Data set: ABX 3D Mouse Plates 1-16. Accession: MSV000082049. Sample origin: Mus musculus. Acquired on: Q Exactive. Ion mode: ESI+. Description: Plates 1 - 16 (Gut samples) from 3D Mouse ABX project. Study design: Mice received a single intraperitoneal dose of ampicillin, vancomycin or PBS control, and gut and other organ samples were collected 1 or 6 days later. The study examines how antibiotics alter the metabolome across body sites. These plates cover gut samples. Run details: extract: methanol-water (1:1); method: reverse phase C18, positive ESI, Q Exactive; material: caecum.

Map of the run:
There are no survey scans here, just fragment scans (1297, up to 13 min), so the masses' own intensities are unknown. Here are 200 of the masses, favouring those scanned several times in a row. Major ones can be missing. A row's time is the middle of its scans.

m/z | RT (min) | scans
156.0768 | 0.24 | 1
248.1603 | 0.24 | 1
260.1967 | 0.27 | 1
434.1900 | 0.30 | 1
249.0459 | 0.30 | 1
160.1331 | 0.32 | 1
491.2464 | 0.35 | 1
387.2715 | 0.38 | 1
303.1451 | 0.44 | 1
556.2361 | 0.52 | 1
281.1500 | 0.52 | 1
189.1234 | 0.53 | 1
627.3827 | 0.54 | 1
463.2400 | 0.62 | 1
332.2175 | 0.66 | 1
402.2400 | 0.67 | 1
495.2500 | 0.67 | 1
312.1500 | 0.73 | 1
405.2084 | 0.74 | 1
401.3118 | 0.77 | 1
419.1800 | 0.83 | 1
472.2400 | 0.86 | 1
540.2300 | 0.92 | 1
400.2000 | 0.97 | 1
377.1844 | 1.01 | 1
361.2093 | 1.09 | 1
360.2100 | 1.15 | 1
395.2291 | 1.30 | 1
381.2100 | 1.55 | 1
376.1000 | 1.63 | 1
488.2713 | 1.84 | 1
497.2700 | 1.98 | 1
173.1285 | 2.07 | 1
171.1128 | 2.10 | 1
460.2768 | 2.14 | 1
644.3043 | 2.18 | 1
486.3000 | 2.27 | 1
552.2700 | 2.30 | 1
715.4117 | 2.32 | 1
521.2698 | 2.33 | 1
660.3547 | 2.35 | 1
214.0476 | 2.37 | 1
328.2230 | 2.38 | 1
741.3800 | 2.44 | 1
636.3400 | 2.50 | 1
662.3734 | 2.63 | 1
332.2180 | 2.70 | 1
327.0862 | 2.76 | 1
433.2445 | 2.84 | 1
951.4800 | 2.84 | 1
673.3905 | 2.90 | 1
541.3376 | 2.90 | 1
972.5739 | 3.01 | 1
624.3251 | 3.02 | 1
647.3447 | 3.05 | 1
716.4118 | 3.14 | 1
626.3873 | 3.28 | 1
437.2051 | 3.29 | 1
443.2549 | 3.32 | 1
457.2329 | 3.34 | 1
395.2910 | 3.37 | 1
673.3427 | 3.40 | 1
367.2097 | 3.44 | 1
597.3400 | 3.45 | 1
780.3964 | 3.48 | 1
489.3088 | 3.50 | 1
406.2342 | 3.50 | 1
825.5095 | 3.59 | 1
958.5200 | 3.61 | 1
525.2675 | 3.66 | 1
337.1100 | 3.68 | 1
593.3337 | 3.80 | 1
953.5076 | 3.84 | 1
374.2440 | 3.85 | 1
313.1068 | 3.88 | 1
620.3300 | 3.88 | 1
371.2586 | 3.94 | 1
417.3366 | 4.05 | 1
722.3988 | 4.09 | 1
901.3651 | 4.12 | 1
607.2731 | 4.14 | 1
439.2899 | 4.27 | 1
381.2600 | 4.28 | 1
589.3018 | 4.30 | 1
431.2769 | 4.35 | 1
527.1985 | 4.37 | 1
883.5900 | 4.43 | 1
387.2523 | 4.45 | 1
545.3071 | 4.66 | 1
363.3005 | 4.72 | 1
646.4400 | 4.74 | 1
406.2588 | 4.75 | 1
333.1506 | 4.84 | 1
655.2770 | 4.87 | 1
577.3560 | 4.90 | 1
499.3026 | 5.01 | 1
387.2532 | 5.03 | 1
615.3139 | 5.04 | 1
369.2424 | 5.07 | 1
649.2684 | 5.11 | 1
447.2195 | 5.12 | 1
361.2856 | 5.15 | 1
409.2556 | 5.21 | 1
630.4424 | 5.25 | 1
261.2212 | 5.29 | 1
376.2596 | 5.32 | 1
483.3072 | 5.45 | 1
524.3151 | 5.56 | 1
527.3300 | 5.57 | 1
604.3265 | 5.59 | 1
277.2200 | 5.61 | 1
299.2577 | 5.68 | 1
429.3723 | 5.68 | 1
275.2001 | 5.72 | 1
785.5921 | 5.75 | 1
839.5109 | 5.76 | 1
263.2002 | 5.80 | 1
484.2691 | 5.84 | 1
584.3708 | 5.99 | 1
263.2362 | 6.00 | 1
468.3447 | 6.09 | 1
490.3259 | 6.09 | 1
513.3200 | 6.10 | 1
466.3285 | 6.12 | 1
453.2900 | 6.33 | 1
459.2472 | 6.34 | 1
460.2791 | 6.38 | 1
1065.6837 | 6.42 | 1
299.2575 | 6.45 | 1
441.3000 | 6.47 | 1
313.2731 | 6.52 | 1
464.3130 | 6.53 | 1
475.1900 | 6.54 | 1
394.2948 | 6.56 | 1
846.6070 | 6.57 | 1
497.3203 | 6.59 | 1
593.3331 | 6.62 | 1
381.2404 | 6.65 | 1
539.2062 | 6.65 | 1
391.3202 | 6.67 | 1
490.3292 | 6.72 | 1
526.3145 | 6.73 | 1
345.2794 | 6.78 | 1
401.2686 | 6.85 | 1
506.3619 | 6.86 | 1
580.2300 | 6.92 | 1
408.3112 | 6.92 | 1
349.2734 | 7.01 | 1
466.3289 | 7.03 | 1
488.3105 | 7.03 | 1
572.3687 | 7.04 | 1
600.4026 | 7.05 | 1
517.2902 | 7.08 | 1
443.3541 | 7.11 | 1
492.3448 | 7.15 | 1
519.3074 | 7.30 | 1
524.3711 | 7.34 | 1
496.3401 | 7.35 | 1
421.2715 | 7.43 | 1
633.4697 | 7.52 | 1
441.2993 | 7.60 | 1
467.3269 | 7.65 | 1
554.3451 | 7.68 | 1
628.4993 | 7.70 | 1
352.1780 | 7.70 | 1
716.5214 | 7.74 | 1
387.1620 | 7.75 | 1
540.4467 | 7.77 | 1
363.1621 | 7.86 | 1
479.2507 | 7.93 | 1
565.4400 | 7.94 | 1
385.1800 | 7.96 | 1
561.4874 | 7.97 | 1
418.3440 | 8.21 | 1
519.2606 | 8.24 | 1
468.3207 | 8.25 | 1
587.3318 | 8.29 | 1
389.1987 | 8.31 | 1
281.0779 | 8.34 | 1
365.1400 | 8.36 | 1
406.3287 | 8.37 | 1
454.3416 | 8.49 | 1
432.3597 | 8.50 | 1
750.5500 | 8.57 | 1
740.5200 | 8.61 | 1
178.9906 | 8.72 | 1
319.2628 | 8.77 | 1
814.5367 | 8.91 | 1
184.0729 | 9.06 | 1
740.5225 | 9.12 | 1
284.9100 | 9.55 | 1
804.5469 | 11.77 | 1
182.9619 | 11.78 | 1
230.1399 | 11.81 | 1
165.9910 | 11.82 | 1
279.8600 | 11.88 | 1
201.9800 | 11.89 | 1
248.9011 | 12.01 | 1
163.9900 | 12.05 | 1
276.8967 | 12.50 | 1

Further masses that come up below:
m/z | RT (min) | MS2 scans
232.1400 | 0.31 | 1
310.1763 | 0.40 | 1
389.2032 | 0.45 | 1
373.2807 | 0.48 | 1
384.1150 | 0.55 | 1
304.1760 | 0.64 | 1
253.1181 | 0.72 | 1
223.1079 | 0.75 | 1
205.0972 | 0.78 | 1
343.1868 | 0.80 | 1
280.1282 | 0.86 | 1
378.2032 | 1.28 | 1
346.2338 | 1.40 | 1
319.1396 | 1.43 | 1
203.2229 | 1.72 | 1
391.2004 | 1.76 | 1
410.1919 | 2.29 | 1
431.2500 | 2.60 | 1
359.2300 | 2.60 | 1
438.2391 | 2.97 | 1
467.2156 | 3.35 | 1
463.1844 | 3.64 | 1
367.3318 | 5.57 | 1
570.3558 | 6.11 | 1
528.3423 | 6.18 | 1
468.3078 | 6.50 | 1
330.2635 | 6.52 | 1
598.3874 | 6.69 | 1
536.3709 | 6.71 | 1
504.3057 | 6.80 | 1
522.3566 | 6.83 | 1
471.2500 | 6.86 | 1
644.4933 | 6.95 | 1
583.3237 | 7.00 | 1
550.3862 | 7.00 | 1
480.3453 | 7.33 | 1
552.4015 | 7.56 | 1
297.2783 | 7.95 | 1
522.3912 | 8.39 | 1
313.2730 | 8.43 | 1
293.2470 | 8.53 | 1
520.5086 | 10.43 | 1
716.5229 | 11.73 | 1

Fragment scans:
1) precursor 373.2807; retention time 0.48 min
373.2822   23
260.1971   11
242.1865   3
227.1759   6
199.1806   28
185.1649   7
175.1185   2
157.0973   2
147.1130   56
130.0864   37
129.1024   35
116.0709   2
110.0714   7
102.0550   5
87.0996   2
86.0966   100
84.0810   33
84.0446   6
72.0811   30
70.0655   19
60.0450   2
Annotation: C18H36N4O4, seen as [M+H]+. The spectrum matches isoleucylisoleucyllysine, CCC(C)C(N)C(=O)NC(C(=O)NC(CCCCN)C(=O)O)C(C)CC (MSI level 2). A positional isomer or stereoisomer could give the same spectrum.
Peak assignments:
- 373.2822 precursor
- 260.1971 C12H26N3O3+
- 242.1865 C12H24N3O2+
- 227.1759 C12H23N2O2+
- 199.1806 C11H23N2O+
- 147.1130 C6H15N2O2+
- 130.0864 C6H12NO2+
- 129.1024 C6H13N2O+
- 116.0709 C5H10NO2+
- 110.0714 C5H8N3+
- 102.0550 C4H8NO2+
- 86.0966 C5H12N+
- 84.0810 C5H10N+
- 84.0446 C4H6NO+
- 72.0811 C4H10N+
- 70.0655 C4H8N+

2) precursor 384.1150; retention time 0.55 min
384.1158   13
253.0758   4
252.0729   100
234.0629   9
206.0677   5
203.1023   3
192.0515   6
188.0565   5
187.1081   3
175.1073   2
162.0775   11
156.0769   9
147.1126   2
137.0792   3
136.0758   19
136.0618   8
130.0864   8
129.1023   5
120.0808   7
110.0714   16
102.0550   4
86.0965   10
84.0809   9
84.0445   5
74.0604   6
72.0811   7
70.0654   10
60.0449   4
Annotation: Best structure, with high confidence: S-N6-succinyladenosine, O=C(O)CC(Nc1ncnc2c1ncn2C1OC(CO)C(O)C1O)C(=O)O (C14H17N5O8, [M+H]+). Likely class: Purine nucleosides.
Peak assignments:
- 384.1158 precursor
- 252.0729 C9H10N5O4+ from *n1cnc2c(NC(CC(=O)O)C(=O)O)ncnc21
- 234.0629 C9H8N5O3+
- 206.0677 C8H8N5O2+
- 192.0515 C7H6N5O2+
- 162.0775 C7H8N5+
- 156.0769 C6H10N3O2+
- 136.0758 C8H10NO+
- 136.0618 C5H6N5+ protonated adenine
- 130.0864 C6H12NO2+
- 129.1023 C6H13N2O+
- 120.0808 C8H10N+
- 110.0714 C5H8N3+
- 86.0965 C5H12N+
- 84.0809 C5H10N+
- 84.0445 C4H6NO+
- 74.0604 C3H8NO+
- 72.0811 C4H10N+
- 70.0654 C4H8N+
Structure candidates for C14H17N5O8 [M+H]+, most likely first:
- S-N6-succinyladenosine, O=C(O)CC(Nc1ncnc2c1ncn2C1OC(CO)C(O)C1O)C(=O)O: 93%
- something else: 7%

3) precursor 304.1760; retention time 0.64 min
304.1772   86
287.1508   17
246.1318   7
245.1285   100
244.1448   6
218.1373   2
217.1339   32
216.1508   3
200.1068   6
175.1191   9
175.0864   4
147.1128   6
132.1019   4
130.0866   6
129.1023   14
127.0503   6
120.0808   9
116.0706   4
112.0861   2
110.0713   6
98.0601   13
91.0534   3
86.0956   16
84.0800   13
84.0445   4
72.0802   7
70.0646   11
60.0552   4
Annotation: [M+H]+ of C15H21N5O2; probably N=C(N)NCCCC1NC(=O)C(Cc2ccccc2)NC1=O or a near isomer.
Peak assignments:
- 304.1772 precursor
- 287.1508 C15H19N4O2+ loss of NH3
- 245.1285 C14H17N2O2+ loss of CH5N3
- 244.1448 C14H18N3O+ loss of CH4N2O
- 217.1339 C13H17N2O+ loss of C2H5N3O
- 200.1068 C13H14NO+
- 175.1191 C6H15N4O2+
- 175.0864 C10H11N2O+
- 147.1128 C6H15N2O2+
- 130.0866 C6H12NO2+
- 129.1023 C6H13N2O+
- 127.0503 C5H7N2O2+
- 120.0808 C8H10N+
- 110.0713 C5H8N3+
- 98.0601 C5H8NO+
- 86.0956 C5H12N+
- 84.0800 C5H10N+
- 84.0445 C4H6NO+
- 72.0802 C4H10N+
- 70.0646 C4H8N+

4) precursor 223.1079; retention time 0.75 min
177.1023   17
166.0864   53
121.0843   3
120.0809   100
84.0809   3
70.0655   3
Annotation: C11H14N2O3, seen as [M+H]+. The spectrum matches Glycyl-L-phenylalanine, NCC(=O)NC(Cc1ccccc1)C(=O)O (MSI level 2).
Peak assignments:
- 177.1023 C10H13N2O+ loss of CH2O2
- 166.0864 C9H12NO2+ from *NC(Cc1ccccc1)C(=O)O
- 120.0809 C8H10N+ phenylalanine immonium

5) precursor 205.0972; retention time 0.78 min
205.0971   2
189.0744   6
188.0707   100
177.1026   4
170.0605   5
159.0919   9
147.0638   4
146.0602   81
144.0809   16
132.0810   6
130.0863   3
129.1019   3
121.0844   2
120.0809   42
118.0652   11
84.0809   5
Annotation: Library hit: Tryptophan; C11H12N2O2; [M+H]+; [nH]1cc(CC(N)C(=O)O)c2ccccc12. The isomer O=C(O)CNCc1c[nH]c2ccccc12 fits about as well. Class: Organoheterocyclic compounds > Indoles and derivatives.
Peak assignments:
- 205.0971 precursor
- 188.0707 C11H10NO2+ loss of NH3
- 170.0605 C11H8NO+ loss of H2O + NH3
- 159.0919 C10H11N2+ loss of CH2O2
- 146.0602 C9H8NO+ loss of C2H5NO
- 144.0809 C10H10N+ loss of CH3NO2
- 132.0810 C9H10N+ loss of C2H3NO2
- 118.0652 C8H8N+ loss of C3H5NO2

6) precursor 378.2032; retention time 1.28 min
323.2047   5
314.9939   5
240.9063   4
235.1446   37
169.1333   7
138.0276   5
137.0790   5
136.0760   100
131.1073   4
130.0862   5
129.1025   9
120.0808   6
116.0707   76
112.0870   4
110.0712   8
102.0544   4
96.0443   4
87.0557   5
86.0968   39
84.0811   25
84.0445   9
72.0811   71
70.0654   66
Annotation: Tentatively Val-Tyr-Pro, CC(C)C(N)C(=O)NC(Cc1ccc(O)cc1)C(=O)N1CCCC1C(=O)O or a related isomer (C19H27N3O5, [M+H]+). Likely class: Carboxylic acids and derivatives.
Peak assignments:
- 235.1446 C13H19N2O2+
- 169.1333 C9H17N2O+
- 136.0760 C8H10NO+
- 130.0862 C6H12NO2+
- 129.1025 C6H13N2O+
- 120.0808 C8H10N+
- 116.0707 C5H10NO2+
- 112.0870 C5H10N3+
- 110.0712 C5H8N3+
- 102.0544 C4H8NO2+
- 96.0443 C5H6NO+
- 87.0557 C3H7N2O+
- 86.0968 C5H12N+
- 84.0811 C5H10N+
- 84.0445 C4H6NO+
- 72.0811 C4H10N+
- 70.0654 C4H8N+
Structure candidates for C19H27N3O5 [M+H]+, most likely first:
- Val-Tyr-Pro, CC(C)C(N)C(=O)NC(Cc1ccc(O)cc1)C(=O)N1CCCC1C(=O)O: 25%
- Tyr-Val-Pro, CC(C)C(NC(=O)C(N)Cc1ccc(O)cc1)C(=O)N1CCCC1C(=O)O: 21%
- something else: 54%

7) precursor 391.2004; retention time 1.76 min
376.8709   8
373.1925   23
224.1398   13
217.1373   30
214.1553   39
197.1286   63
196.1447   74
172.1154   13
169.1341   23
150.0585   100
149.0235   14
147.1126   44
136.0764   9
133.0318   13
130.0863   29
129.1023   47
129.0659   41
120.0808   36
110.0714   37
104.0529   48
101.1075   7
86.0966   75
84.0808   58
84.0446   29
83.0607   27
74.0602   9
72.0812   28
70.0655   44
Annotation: Tentatively Gln-Leu-Met, CSCCC(NC(=O)C(CC(C)C)NC(=O)C(N)CCC(N)=O)C(=O)O or a related isomer (C16H30N4O5S, [M+H]+).
Peak assignments:
- 224.1398 C11H18N3O2+
- 217.1373 C10H21N2OS+
- 214.1553 C10H20N3O2+
- 197.1286 C10H17N2O2+
- 196.1447 C10H18N3O+
- 172.1154 C9H18NS+
- 169.1341 C9H17N2O+
- 150.0585 C5H12NO2S+
- 149.0235 C8H5O3+
- 147.1126 C6H15N2O2+
- 136.0764 C8H10NO+
- 133.0318 C5H9O2S+
- 130.0863 C6H12NO2+
- 129.1023 C6H13N2O+
- 129.0659 C5H9N2O2+
- 120.0808 C8H10N+
- 110.0714 C5H8N3+
- 104.0529 C4H10NS+
- 101.1075 C5H13N2+
- 86.0966 C5H12N+
- 84.0808 C5H10N+
- 84.0446 C4H6NO+
- 83.0607 C4H7N2+
- 74.0602 C3H8NO+
- 72.0812 C4H10N+
- 70.0655 C4H8N+
Structure candidates for C16H30N4O5S [M+H]+, most likely first:
- Gln-Leu-Met, CSCCC(NC(=O)C(CC(C)C)NC(=O)C(N)CCC(N)=O)C(=O)O: 18%
- Gln-Ile-Met, CCC(C)C(NC(=O)C(N)CCC(N)=O)C(=O)NC(CCSC)C(=O)O: 14%
- something else: 68%

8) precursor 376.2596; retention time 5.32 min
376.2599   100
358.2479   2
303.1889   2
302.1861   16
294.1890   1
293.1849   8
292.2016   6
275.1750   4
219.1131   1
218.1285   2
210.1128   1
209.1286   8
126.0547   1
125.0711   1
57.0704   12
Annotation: [M+H]+ of C21H33N3O3, probably CC(C)(C)C(=O)Nc1cc(NC(=O)C(C)(C)C)cc(NC(=O)C(C)(C)C)c1.
Peak assignments:
- 376.2599 precursor
- 358.2479 C21H32N3O2+ loss of H2O
- 302.1861 C17H24N3O2+ loss of C4H10O
- 292.2016 C16H26N3O2+ from *Nc1cc(NC(=O)C(C)(C)C)cc(NC(=O)C(C)(C)C)c1
- 275.1750 C16H23N2O2+ from *c1cc(NC(=O)C(C)(C)C)cc(NC(=O)C(C)(C)C)c1
- 219.1131 C12H15N2O2+
- 218.1285 C12H16N3O+
- 210.1128 C11H16NO3+
- 209.1286 C11H17N2O2+
- 126.0547 C6H8NO2+
- 125.0711 C6H9N2O+
- 57.0704 C4H9+ from *C(C)(C)C
Structure candidates for C21H33N3O3 [M+H]+, most likely first:
- CC(C)(C)C(=O)Nc1cc(NC(=O)C(C)(C)C)cc(NC(=O)C(C)(C)C)c1: 74%
- something else: 26%

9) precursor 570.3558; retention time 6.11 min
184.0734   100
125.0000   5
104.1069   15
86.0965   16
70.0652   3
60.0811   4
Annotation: Fragments are those of a lysophosphatidylcholine. Mass fits LPC 22:5, C30H52NO7P, as [M+H]+.
Peak assignments:
- 184.0734 C5H15NO4P+
- 125.0000 C2H6O4P+
- 104.1069 C5H14NO+
- 86.0965 C5H12N+

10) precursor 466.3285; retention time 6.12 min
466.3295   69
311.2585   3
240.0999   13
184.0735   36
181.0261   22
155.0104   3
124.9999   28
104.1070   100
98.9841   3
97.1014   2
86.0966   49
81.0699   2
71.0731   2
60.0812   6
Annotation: Lipid LPC O-15:1 (C23H48NO6P, [M+H]+); chains and positions are not fixed.
Peak assignments:
- 466.3295 precursor
- 240.0999 C8H19NO5P+
- 184.0735 C5H15NO4P+
- 181.0261 C5H10O5P+
- 124.9999 C2H6O4P+
- 104.1070 C5H14NO+
- 86.0966 C5H12N+
- 60.0812 C3H10N+

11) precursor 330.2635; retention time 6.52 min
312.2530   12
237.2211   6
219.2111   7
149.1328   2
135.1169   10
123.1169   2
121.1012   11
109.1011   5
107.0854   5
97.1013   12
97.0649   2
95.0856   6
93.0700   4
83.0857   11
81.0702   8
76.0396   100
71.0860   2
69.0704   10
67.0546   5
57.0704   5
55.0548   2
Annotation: Putatively 3-hydroxyhexadecanoyl glycine (C18H35NO4, [M+H]+): CCCCCCCCCCCCCC(O)CC(=O)NCC(=O)O Chain, branch and double-bond positions are not determined. (Organic acids and derivatives / Carboxylic acids and derivatives).
Peak assignments:
- 312.2530 C18H34NO3+ loss of H2O
- 237.2211 C16H29O+ loss of C2H7NO3
- 219.2111 C16H27+
- 149.1328 C11H17+
- 135.1169 C10H15+
- 123.1169 C9H15+
- 121.1012 C9H13+
- 109.1011 C8H13+
- 107.0854 C8H11+
- 97.1013 C7H13+
- 97.0649 C6H9O+
- 95.0856 C7H11+
- 93.0700 C7H9+
- 83.0857 C6H11+
- 81.0702 C6H9+
- 76.0396 C2H6NO2+
- 71.0860 C5H11+
- 69.0704 C5H9+
- 67.0546 C5H7+
- 57.0704 C4H9+
- 55.0548 C4H7+

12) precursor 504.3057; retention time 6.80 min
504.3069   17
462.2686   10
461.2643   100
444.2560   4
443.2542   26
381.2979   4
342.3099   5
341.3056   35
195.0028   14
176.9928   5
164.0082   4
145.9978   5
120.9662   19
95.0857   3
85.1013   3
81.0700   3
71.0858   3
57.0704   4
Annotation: LPE 18:0, C23H48NO7P, [M+Na]+ (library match). (lysophosphatidylethanolamine).
Peak assignments:
- 504.3069 precursor
- 461.2643 C21H43NaO7P+ loss of C2H5N
- 443.2542 C21H41NaO6P+ loss of C2H7NO
- 381.2979 C21H42NaO4+
- 341.3056 C21H41O3+
- 195.0028 C3H9NaO6P+
- 176.9928 C3H7NaO5P+
- 164.0082 C2H8NNaO4P+
- 145.9978 C2H6NNaO3P+

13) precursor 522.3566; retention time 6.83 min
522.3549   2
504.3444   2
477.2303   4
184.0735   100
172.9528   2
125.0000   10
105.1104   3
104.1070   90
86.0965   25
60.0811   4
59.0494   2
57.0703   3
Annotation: LPC 18:1, C26H52NO7P, [M+H]+; lysophosphatidylcholine by its class-specific fragments.
Peak assignments:
- 522.3549 precursor
- 184.0735 C5H15NO4P+
- 125.0000 C2H6O4P+
- 104.1070 C5H14NO+
- 86.0965 C5H12N+
- 60.0811 C3H10N+

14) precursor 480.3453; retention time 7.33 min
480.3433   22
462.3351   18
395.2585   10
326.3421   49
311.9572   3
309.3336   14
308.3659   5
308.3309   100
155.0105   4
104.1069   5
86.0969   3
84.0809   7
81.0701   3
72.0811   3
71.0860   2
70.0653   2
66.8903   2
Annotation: Likely the lipid LPE O-19:1 (C24H50NO6P, [M+H]+).
Peak assignments:
- 480.3433 precursor
- 462.3351 C24H49NO5P+ loss of H2O
- 326.3421 C21H44NO+
- 308.3309 C21H42N+
- 155.0105 C3H8O5P+
- 104.1069 C5H14NO+
- 84.0809 C5H10N+

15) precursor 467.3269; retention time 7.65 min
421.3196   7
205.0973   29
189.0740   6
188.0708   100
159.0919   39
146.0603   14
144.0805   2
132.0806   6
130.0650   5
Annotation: A weak lead: FA 18:2 amide of tryptophan, C29H42N2O3, [M+H]+.
Peak assignments:
- 205.0973 C11H13N2O2+
- 188.0708 C11H10NO2+
- 159.0919 C10H11N2+
- 146.0603 C9H8NO+
- 132.0806 C9H10N+
- 130.0650 C9H8N+

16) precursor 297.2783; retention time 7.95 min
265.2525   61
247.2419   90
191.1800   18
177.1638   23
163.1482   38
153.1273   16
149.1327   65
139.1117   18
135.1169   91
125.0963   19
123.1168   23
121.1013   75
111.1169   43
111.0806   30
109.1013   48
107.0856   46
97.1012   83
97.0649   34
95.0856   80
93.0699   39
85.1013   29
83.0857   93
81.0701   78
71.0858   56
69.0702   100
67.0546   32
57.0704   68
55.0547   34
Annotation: A weak lead: FA 18:1 methyl ester, C19H36O2, [M+H]+.
Peak assignments:
- 265.2525 C18H33O+ loss of CH4O
- 247.2419 C18H31+
- 163.1482 C12H19+
- 153.1273 C10H17O+
- 149.1327 C11H17+
- 139.1117 C9H15O+
- 135.1169 C10H15+
- 125.0963 C8H13O+
- 123.1168 C9H15+
- 121.1013 C9H13+
- 111.1169 C8H15+
- 111.0806 C7H11O+
- 109.1013 C8H13+
- 107.0856 C8H11+
- 97.1012 C7H13+
- 97.0649 C6H9O+
- 95.0856 C7H11+
- 93.0699 C7H9+
- 85.1013 C6H13+
- 83.0857 C6H11+
- 81.0701 C6H9+
- 71.0858 C5H11+
- 69.0702 C5H9+
- 67.0546 C5H7+
- 57.0704 C4H9+
- 55.0547 C4H7+

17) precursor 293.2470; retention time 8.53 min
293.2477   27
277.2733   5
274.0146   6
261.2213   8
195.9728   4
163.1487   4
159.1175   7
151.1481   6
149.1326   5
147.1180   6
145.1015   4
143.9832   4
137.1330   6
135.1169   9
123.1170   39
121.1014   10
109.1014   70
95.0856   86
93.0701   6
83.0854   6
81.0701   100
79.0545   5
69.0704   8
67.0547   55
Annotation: A weak lead: FA 18:3 methyl ester, C19H32O2, [M+H]+.
Peak assignments:
- 293.2477 precursor
- 261.2213 C18H29O+ loss of CH4O
- 163.1487 C12H19+
- 159.1175 C12H15+
- 151.1481 C11H19+
- 149.1326 C11H17+
- 147.1180 C11H15+
- 145.1015 C11H13+
- 137.1330 C10H17+
- 135.1169 C10H15+
- 123.1170 C9H15+
- 121.1014 C9H13+
- 109.1014 C8H13+
- 95.0856 C7H11+
- 93.0701 C7H9+
- 83.0854 C6H11+
- 81.0701 C6H9+
- 79.0545 C6H7+
- 69.0704 C5H9+
- 67.0547 C5H7+

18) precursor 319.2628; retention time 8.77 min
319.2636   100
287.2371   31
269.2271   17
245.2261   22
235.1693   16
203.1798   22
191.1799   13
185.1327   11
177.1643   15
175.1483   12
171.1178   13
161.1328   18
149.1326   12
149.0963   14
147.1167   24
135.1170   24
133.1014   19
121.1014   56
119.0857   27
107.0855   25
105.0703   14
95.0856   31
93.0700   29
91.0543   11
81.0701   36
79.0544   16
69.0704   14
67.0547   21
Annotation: A weak lead: FA 20:3;O methyl ester, C21H36O3, [M+H-H2O]+.
Peak assignments:
- 319.2636 precursor
- 287.2371 C20H31O+ loss of CH4O
- 269.2271 C20H29+
- 245.2261 C18H29+ loss of C3H6O2
- 235.1693 C15H23O2+ loss of C6H12
- 203.1798 C15H23+
- 191.1799 C14H23+
- 177.1643 C13H21+
- 175.1483 C13H19+
- 171.1178 C13H15+
- 161.1328 C12H17+
- 149.1326 C11H17+
- 149.0963 C10H13O+
- 147.1167 C11H15+
- 135.1170 C10H15+
- 133.1014 C10H13+
- 121.1014 C9H13+
- 119.0857 C9H11+
- 107.0855 C8H11+
- 105.0703 C8H9+
- 95.0856 C7H11+
- 93.0700 C7H9+
- 91.0543 C7H7+
- 81.0701 C6H9+
- 79.0544 C6H7+
- 69.0704 C5H9+
- 67.0547 C5H7+

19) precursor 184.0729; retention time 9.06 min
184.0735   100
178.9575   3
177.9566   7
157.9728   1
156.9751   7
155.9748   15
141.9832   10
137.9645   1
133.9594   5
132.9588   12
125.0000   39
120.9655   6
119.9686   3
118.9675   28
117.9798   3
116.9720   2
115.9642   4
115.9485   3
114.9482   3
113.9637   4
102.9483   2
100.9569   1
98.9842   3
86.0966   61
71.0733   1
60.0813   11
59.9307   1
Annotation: Best structure, with high confidence: Phosphocholine, C[N+](C)(C)CCOP(=O)([O-])O (C5H15NO4P, [M]+). This scan alone may not settle the call.
Peak assignments:
- 184.0735 precursor
- 125.0000 C2H6O4P+ loss of C3H9N
- 98.9842 H4O4P+ loss of C5H11N
- 86.0966 C5H12N+ loss of H3PO4
- 60.0813 C3H10N+ protonated trimethylamine
Structure candidates for C5H14NO4P [M]+, most likely first:
- Phosphocholine, C[N+](C)(C)CCOP(=O)([O-])O: 90%
- something else: 10%

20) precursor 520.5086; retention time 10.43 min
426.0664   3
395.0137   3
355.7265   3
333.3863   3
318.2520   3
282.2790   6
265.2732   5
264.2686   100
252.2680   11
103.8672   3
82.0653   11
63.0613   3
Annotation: [M+H-H2O]+ of Cer 18:1;O2/16:0, C34H67NO3 (rule-based lipid annotation).
Peak assignments:
- 282.2790 C18H36NO+
- 264.2686 C18H34N+
- 252.2680 C17H34N+
- 82.0653 C5H8N+

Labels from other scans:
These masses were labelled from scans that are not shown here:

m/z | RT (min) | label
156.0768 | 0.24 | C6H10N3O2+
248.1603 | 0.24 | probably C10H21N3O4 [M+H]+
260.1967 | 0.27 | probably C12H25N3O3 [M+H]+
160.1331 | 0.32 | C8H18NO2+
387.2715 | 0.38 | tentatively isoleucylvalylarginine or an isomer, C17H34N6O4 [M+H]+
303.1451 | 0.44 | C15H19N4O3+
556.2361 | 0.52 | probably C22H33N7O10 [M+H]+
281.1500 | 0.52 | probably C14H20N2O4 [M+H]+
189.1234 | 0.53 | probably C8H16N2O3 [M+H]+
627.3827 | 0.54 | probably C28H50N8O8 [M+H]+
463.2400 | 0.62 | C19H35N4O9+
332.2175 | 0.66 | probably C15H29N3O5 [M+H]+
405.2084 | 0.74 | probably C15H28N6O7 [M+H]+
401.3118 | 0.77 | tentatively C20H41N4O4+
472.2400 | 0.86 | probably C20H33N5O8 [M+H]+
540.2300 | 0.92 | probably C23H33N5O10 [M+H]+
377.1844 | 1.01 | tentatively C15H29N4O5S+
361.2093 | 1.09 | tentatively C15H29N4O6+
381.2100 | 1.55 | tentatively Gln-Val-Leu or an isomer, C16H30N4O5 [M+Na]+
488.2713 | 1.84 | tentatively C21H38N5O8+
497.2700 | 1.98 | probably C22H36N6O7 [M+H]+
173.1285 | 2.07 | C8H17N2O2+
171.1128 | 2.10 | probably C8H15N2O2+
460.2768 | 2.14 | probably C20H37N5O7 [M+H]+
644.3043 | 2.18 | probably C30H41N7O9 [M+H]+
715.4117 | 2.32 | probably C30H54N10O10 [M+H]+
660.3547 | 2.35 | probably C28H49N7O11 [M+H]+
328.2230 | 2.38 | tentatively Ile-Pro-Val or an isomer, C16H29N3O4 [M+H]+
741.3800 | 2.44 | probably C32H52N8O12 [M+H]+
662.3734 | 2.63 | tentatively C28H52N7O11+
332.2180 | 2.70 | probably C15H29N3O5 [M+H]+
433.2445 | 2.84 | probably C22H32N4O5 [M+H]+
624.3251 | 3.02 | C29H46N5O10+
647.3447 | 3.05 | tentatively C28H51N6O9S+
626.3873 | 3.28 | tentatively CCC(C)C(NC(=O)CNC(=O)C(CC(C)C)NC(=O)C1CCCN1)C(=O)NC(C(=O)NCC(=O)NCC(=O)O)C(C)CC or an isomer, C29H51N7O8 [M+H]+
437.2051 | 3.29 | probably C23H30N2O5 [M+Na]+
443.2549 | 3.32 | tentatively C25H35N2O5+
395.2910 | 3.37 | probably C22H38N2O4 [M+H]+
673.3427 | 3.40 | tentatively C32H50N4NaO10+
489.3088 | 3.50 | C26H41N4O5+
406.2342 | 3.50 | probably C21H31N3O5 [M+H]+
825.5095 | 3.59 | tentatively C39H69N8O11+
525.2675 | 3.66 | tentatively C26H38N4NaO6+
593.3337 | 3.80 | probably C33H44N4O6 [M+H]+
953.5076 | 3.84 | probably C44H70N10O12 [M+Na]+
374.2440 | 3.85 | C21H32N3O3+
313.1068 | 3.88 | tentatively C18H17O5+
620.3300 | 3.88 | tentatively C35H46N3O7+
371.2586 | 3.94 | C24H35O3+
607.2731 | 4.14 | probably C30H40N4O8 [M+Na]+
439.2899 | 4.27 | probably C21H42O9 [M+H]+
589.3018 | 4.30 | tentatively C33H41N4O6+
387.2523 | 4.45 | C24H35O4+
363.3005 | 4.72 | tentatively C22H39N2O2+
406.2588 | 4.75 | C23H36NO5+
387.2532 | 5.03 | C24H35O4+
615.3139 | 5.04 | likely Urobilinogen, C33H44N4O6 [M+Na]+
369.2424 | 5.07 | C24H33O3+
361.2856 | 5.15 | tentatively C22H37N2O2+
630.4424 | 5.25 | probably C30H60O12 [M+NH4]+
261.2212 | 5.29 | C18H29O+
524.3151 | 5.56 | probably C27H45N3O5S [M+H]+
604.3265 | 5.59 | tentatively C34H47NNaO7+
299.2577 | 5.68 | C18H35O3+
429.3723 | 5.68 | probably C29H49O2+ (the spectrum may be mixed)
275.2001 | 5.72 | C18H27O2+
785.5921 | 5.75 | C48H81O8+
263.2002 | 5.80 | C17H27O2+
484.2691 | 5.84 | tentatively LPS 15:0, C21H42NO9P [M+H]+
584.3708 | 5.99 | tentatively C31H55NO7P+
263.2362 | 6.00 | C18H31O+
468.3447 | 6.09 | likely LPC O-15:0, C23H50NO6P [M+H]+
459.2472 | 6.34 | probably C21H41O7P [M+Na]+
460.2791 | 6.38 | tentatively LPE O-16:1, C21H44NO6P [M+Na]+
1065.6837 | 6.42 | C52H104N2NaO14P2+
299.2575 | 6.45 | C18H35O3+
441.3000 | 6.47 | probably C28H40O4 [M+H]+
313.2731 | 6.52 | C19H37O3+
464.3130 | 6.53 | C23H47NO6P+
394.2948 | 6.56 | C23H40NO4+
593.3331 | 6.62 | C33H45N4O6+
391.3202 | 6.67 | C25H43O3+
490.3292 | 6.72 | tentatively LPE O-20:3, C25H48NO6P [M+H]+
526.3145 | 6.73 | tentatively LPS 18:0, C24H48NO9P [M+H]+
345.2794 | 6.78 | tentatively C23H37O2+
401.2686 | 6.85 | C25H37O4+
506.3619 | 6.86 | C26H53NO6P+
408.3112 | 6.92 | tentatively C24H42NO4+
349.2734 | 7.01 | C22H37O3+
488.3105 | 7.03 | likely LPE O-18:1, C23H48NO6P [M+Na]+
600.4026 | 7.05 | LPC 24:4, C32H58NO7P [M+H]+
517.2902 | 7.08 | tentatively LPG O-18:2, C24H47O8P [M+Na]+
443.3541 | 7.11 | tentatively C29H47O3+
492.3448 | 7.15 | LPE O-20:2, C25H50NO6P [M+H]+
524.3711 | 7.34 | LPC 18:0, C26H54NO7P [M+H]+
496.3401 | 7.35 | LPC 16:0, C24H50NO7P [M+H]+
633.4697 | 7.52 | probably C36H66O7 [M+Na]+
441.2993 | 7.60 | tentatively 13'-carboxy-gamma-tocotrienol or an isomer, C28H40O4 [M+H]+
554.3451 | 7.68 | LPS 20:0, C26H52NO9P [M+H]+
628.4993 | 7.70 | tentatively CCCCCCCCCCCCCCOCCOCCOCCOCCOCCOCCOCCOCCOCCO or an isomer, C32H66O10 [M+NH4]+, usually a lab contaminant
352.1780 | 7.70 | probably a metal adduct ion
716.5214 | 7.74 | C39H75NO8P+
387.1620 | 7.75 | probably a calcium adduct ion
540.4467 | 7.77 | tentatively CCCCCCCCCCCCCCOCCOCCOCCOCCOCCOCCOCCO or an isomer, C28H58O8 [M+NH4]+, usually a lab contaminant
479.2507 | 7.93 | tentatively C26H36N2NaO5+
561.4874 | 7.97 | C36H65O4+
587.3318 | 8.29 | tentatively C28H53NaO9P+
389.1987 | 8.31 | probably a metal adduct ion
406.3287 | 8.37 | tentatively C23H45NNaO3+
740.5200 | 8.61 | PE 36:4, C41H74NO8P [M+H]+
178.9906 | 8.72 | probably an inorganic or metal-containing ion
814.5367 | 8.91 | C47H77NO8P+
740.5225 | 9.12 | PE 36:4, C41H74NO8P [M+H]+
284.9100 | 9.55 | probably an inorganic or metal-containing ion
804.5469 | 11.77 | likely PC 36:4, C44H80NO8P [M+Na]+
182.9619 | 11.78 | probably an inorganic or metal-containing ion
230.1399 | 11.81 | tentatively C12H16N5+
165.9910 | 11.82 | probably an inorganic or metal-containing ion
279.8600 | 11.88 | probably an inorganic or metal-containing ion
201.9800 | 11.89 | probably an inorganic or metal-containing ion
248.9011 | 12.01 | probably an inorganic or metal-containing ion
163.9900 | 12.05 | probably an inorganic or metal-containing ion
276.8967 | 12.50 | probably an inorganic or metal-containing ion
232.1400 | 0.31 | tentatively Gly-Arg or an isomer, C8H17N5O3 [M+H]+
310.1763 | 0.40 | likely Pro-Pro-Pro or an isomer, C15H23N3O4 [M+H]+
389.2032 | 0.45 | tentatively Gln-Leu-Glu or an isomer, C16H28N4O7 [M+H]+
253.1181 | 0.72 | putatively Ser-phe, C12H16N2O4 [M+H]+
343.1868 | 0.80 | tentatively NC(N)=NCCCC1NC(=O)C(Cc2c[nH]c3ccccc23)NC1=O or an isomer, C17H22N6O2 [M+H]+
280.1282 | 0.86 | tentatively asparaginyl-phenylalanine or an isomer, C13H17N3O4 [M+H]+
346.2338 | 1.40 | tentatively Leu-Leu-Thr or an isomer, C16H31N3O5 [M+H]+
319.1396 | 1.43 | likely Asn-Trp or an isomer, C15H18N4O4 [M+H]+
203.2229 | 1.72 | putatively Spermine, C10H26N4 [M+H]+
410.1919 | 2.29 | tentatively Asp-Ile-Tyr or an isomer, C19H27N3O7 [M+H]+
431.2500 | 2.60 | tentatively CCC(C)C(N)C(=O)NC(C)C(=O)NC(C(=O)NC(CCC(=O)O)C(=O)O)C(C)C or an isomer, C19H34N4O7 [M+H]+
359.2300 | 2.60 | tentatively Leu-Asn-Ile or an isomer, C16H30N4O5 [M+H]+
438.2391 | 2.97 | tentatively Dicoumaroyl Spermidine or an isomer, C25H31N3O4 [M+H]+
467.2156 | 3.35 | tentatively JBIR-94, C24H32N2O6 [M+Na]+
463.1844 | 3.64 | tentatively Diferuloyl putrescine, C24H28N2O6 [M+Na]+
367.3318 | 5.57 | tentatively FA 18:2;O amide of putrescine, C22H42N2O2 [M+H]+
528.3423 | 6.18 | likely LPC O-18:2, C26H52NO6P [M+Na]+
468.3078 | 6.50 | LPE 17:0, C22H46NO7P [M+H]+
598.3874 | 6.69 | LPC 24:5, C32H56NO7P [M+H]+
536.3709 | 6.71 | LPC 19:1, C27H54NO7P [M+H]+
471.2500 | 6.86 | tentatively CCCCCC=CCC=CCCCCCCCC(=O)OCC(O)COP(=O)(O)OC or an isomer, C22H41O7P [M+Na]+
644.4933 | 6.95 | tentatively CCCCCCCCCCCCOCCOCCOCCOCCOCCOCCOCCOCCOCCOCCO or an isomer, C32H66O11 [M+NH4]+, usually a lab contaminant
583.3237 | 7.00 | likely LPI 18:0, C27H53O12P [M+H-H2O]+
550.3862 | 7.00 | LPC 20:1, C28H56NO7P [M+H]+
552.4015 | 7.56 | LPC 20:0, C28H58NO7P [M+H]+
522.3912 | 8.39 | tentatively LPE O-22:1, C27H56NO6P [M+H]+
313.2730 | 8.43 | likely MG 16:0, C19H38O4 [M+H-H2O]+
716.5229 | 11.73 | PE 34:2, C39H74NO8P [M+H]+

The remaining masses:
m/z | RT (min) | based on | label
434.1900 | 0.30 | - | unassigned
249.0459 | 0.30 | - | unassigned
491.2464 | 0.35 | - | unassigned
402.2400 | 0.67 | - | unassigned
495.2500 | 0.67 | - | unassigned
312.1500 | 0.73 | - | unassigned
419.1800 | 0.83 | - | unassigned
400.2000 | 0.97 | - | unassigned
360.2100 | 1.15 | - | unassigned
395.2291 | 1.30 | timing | probably [M+NH4]+ of the molecule that gives 378.2032 (tentatively Val-Tyr-Pro or an isomer)
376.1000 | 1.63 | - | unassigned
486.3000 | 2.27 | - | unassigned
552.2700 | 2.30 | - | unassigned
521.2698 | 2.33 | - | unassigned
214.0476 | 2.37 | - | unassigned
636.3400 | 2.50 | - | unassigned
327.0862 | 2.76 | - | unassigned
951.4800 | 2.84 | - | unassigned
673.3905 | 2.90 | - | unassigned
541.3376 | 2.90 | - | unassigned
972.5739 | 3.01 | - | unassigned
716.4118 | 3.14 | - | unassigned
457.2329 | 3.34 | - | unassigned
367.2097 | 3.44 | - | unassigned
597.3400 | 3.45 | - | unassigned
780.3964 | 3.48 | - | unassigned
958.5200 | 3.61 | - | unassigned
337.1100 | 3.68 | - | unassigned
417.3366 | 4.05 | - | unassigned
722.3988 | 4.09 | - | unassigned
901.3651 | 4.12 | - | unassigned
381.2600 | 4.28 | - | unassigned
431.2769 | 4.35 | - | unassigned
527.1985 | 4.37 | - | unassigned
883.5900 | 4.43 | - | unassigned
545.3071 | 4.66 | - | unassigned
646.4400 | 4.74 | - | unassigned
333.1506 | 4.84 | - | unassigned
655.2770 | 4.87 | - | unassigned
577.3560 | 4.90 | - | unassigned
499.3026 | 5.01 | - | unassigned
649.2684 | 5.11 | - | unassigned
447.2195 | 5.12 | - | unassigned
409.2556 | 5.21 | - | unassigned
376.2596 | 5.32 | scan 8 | likely CC(C)(C)C(=O)Nc1cc(NC(=O)C(C)(C)C)cc(NC(=O)C(C)(C)C)c1, C21H33N3O3 [M+H]+, usually a lab contaminant
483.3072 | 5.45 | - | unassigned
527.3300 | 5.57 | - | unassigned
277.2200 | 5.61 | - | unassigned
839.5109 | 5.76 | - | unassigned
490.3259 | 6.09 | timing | probably [M+Na]+ of the molecule that gives 468.3447 (likely LPC O-15:0)
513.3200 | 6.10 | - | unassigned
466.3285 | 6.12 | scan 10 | LPC O-15:1, C23H48NO6P [M+H]+
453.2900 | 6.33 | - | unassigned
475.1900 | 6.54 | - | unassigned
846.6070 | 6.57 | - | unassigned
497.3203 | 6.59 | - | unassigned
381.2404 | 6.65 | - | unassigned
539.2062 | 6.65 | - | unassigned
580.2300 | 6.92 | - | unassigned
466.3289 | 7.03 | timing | probably [M+H]+ of the molecule that gives 488.3105 (likely LPE O-18:1)
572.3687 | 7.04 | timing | probably [M+Na]+ of the molecule that gives 550.3862 (LPC 20:1)
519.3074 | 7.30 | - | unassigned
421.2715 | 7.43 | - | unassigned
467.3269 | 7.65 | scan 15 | tentatively FA 18:2 amide of tryptophan, C29H42N2O3 [M+H]+
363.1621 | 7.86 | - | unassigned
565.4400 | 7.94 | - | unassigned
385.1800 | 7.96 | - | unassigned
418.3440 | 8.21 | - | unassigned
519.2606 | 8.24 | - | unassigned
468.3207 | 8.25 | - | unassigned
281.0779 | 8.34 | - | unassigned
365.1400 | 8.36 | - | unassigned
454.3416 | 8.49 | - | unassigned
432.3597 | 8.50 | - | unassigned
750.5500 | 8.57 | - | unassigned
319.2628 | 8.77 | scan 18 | tentatively FA 20:3;O methyl ester, C21H36O3 [M+H-H2O]+
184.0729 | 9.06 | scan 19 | likely Phosphocholine, C5H15NO4P [M]+
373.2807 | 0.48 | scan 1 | putatively isoleucylisoleucyllysine or an isomer, C18H36N4O4 [M+H]+
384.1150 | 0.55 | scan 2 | S-N6-succinyladenosine, C14H17N5O8 [M+H]+
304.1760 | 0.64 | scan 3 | likely N=C(N)NCCCC1NC(=O)C(Cc2ccccc2)NC1=O or an isomer, C15H21N5O2 [M+H]+
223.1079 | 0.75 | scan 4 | putatively Glycyl-L-phenylalanine, C11H14N2O3 [M+H]+
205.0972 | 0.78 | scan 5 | putatively Tryptophan or an isomer, C11H12N2O2 [M+H]+
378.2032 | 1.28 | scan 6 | tentatively Val-Tyr-Pro or an isomer, C19H27N3O5 [M+H]+
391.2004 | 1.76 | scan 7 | tentatively Gln-Leu-Met or an isomer, C16H30N4O5S [M+H]+
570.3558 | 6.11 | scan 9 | LPC 22:5, C30H52NO7P [M+H]+
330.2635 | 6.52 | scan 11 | putatively 3-hydroxyhexadecanoyl glycine or an isomer, C18H35NO4 [M+H]+
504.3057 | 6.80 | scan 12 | putatively LPE 18:0, C23H48NO7P [M+Na]+
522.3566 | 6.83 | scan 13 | LPC 18:1, C26H52NO7P [M+H]+
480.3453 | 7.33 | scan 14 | likely LPE O-19:1, C24H50NO6P [M+H]+
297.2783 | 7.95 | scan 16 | tentatively FA 18:1 methyl ester, C19H36O2 [M+H]+
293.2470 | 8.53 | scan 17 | tentatively FA 18:3 methyl ester, C19H32O2 [M+H]+
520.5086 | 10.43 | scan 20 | Cer 18:1;O2/16:0, C34H67NO3 [M+H-H2O]+

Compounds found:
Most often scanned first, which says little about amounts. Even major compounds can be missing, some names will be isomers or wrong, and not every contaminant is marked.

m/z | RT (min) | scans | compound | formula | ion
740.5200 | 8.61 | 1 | PE 36:4 | C41H74NO8P | [M+H]+
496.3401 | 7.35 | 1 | LPC 16:0 | C24H50NO7P | [M+H]+
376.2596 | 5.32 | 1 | likely CC(C)(C)C(=O)Nc1cc(NC(=O)C(C)(C)C)cc(NC(=O)C(C)(C)C)c1, usually a lab contaminant | C21H33N3O3 | [M+H]+
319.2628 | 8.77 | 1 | tentatively FA 20:3;O methyl ester | C21H36O3 | [M+H-H2O]+
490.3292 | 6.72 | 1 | tentatively LPE O-20:3 | C25H48NO6P | [M+H]+
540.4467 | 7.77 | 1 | tentatively CCCCCCCCCCCCCCOCCOCCOCCOCCOCCOCCOCCO or an isomer, usually a lab contaminant | C28H58O8 | [M+NH4]+
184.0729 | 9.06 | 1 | likely Phosphocholine | C5H15NO4P | [M]+
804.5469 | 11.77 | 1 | likely PC 36:4 | C44H80NO8P | [M+Na]+
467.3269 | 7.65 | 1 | tentatively FA 18:2 amide of tryptophan | C29H42N2O3 | [M+H]+
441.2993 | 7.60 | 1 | tentatively 13'-carboxy-gamma-tocotrienol or an isomer | C28H40O4 | [M+H]+
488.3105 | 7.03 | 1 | likely LPE O-18:1 | C23H48NO6P | [M+Na]+
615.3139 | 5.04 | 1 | likely Urobilinogen | C33H44N4O6 | [M+Na]+
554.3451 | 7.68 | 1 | LPS 20:0 | C26H52NO9P | [M+H]+
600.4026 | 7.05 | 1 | LPC 24:4 | C32H58NO7P | [M+H]+
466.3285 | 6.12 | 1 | LPC O-15:1 | C23H48NO6P | [M+H]+
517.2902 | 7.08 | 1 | tentatively LPG O-18:2 | C24H47O8P | [M+Na]+
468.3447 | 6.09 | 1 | likely LPC O-15:0 | C23H50NO6P | [M+H]+
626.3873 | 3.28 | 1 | tentatively CCC(C)C(NC(=O)CNC(=O)C(CC(C)C)NC(=O)C1CCCN1)C(=O)NC(C(=O)NCC(=O)NCC(=O)O)C(C)CC or an isomer | C29H51N7O8 | [M+H]+
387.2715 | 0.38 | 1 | tentatively isoleucylvalylarginine or an isomer | C17H34N6O4 | [M+H]+
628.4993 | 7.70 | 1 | tentatively CCCCCCCCCCCCCCOCCOCCOCCOCCOCCOCCOCCOCCOCCO or an isomer, usually a lab contaminant | C32H66O10 | [M+NH4]+
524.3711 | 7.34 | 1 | LPC 18:0 | C26H54NO7P | [M+H]+
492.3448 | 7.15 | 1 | LPE O-20:2 | C25H50NO6P | [M+H]+
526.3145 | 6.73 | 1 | tentatively LPS 18:0 | C24H48NO9P | [M+H]+
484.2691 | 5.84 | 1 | tentatively LPS 15:0 | C21H42NO9P | [M+H]+
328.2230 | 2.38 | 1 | tentatively Ile-Pro-Val or an isomer | C16H29N3O4 | [M+H]+
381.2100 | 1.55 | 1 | tentatively Gln-Val-Leu or an isomer | C16H30N4O5 | [M+Na]+
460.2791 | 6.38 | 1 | tentatively LPE O-16:1 | C21H44NO6P | [M+Na]+
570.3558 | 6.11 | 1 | LPC 22:5 | C30H52NO7P | [M+H]+
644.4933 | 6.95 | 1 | tentatively CCCCCCCCCCCCOCCOCCOCCOCCOCCOCCOCCOCCOCCOCCO or an isomer, usually a lab contaminant | C32H66O11 | [M+NH4]+
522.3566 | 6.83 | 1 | LPC 18:1 | C26H52NO7P | [M+H]+
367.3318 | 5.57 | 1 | tentatively FA 18:2;O amide of putrescine | C22H42N2O2 | [M+H]+
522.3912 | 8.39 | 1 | tentatively LPE O-22:1 | C27H56NO6P | [M+H]+
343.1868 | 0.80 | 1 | tentatively NC(N)=NCCCC1NC(=O)C(Cc2c[nH]c3ccccc23)NC1=O or an isomer | C17H22N6O2 | [M+H]+
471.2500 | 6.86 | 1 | tentatively CCCCCC=CCC=CCCCCCCCC(=O)OCC(O)COP(=O)(O)OC or an isomer | C22H41O7P | [M+Na]+
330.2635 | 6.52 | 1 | putatively 3-hydroxyhexadecanoyl glycine or an isomer | C18H35NO4 | [M+H]+
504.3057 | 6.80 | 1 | putatively LPE 18:0 | C23H48NO7P | [M+Na]+
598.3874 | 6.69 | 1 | LPC 24:5 | C32H56NO7P | [M+H]+
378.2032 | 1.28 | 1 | tentatively Val-Tyr-Pro or an isomer | C19H27N3O5 | [M+H]+
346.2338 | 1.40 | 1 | tentatively Leu-Leu-Thr or an isomer | C16H31N3O5 | [M+H]+
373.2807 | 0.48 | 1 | putatively isoleucylisoleucyllysine or an isomer | C18H36N4O4 | [M+H]+
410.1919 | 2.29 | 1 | tentatively Asp-Ile-Tyr or an isomer | C19H27N3O7 | [M+H]+
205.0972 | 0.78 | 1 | putatively Tryptophan or an isomer | C11H12N2O2 | [M+H]+
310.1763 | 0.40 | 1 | likely Pro-Pro-Pro or an isomer | C15H23N3O4 | [M+H]+
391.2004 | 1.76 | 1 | tentatively Gln-Leu-Met or an isomer | C16H30N4O5S | [M+H]+
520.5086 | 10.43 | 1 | Cer 18:1;O2/16:0 | C34H67NO3 | [M+H-H2O]+
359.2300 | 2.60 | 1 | tentatively Leu-Asn-Ile or an isomer | C16H30N4O5 | [M+H]+
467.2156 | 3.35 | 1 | tentatively JBIR-94 | C24H32N2O6 | [M+Na]+
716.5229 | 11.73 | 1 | PE 34:2 | C39H74NO8P | [M+H]+
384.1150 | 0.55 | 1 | S-N6-succinyladenosine | C14H17N5O8 | [M+H]+
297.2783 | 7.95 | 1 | tentatively FA 18:1 methyl ester | C19H36O2 | [M+H]+
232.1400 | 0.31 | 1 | tentatively Gly-Arg or an isomer | C8H17N5O3 | [M+H]+
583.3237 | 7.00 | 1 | likely LPI 18:0 | C27H53O12P | [M+H-H2O]+
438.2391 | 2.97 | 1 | tentatively Dicoumaroyl Spermidine or an isomer | C25H31N3O4 | [M+H]+
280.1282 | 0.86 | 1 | tentatively asparaginyl-phenylalanine or an isomer | C13H17N3O4 | [M+H]+
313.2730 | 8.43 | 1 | likely MG 16:0 | C19H38O4 | [M+H-H2O]+
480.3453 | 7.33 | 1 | likely LPE O-19:1 | C24H50NO6P | [M+H]+
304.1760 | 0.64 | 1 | likely N=C(N)NCCCC1NC(=O)C(Cc2ccccc2)NC1=O or an isomer | C15H21N5O2 | [M+H]+
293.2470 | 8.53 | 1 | tentatively FA 18:3 methyl ester | C19H32O2 | [M+H]+
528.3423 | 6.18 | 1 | likely LPC O-18:2 | C26H52NO6P | [M+Na]+
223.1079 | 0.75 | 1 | putatively Glycyl-L-phenylalanine | C11H14N2O3 | [M+H]+
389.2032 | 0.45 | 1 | tentatively Gln-Leu-Glu or an isomer | C16H28N4O7 | [M+H]+
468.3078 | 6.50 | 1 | LPE 17:0 | C22H46NO7P | [M+H]+
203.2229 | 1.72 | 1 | putatively Spermine | C10H26N4 | [M+H]+
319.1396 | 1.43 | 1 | likely Asn-Trp or an isomer | C15H18N4O4 | [M+H]+
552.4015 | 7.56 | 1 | LPC 20:0 | C28H58NO7P | [M+H]+
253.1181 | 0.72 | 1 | putatively Ser-phe | C12H16N2O4 | [M+H]+
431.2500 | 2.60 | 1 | tentatively CCC(C)C(N)C(=O)NC(C)C(=O)NC(C(=O)NC(CCC(=O)O)C(=O)O)C(C)C or an isomer | C19H34N4O7 | [M+H]+
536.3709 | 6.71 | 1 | LPC 19:1 | C27H54NO7P | [M+H]+
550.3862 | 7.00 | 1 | LPC 20:1 | C28H56NO7P | [M+H]+
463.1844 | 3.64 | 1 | tentatively Diferuloyl putrescine | C24H28N2O6 | [M+Na]+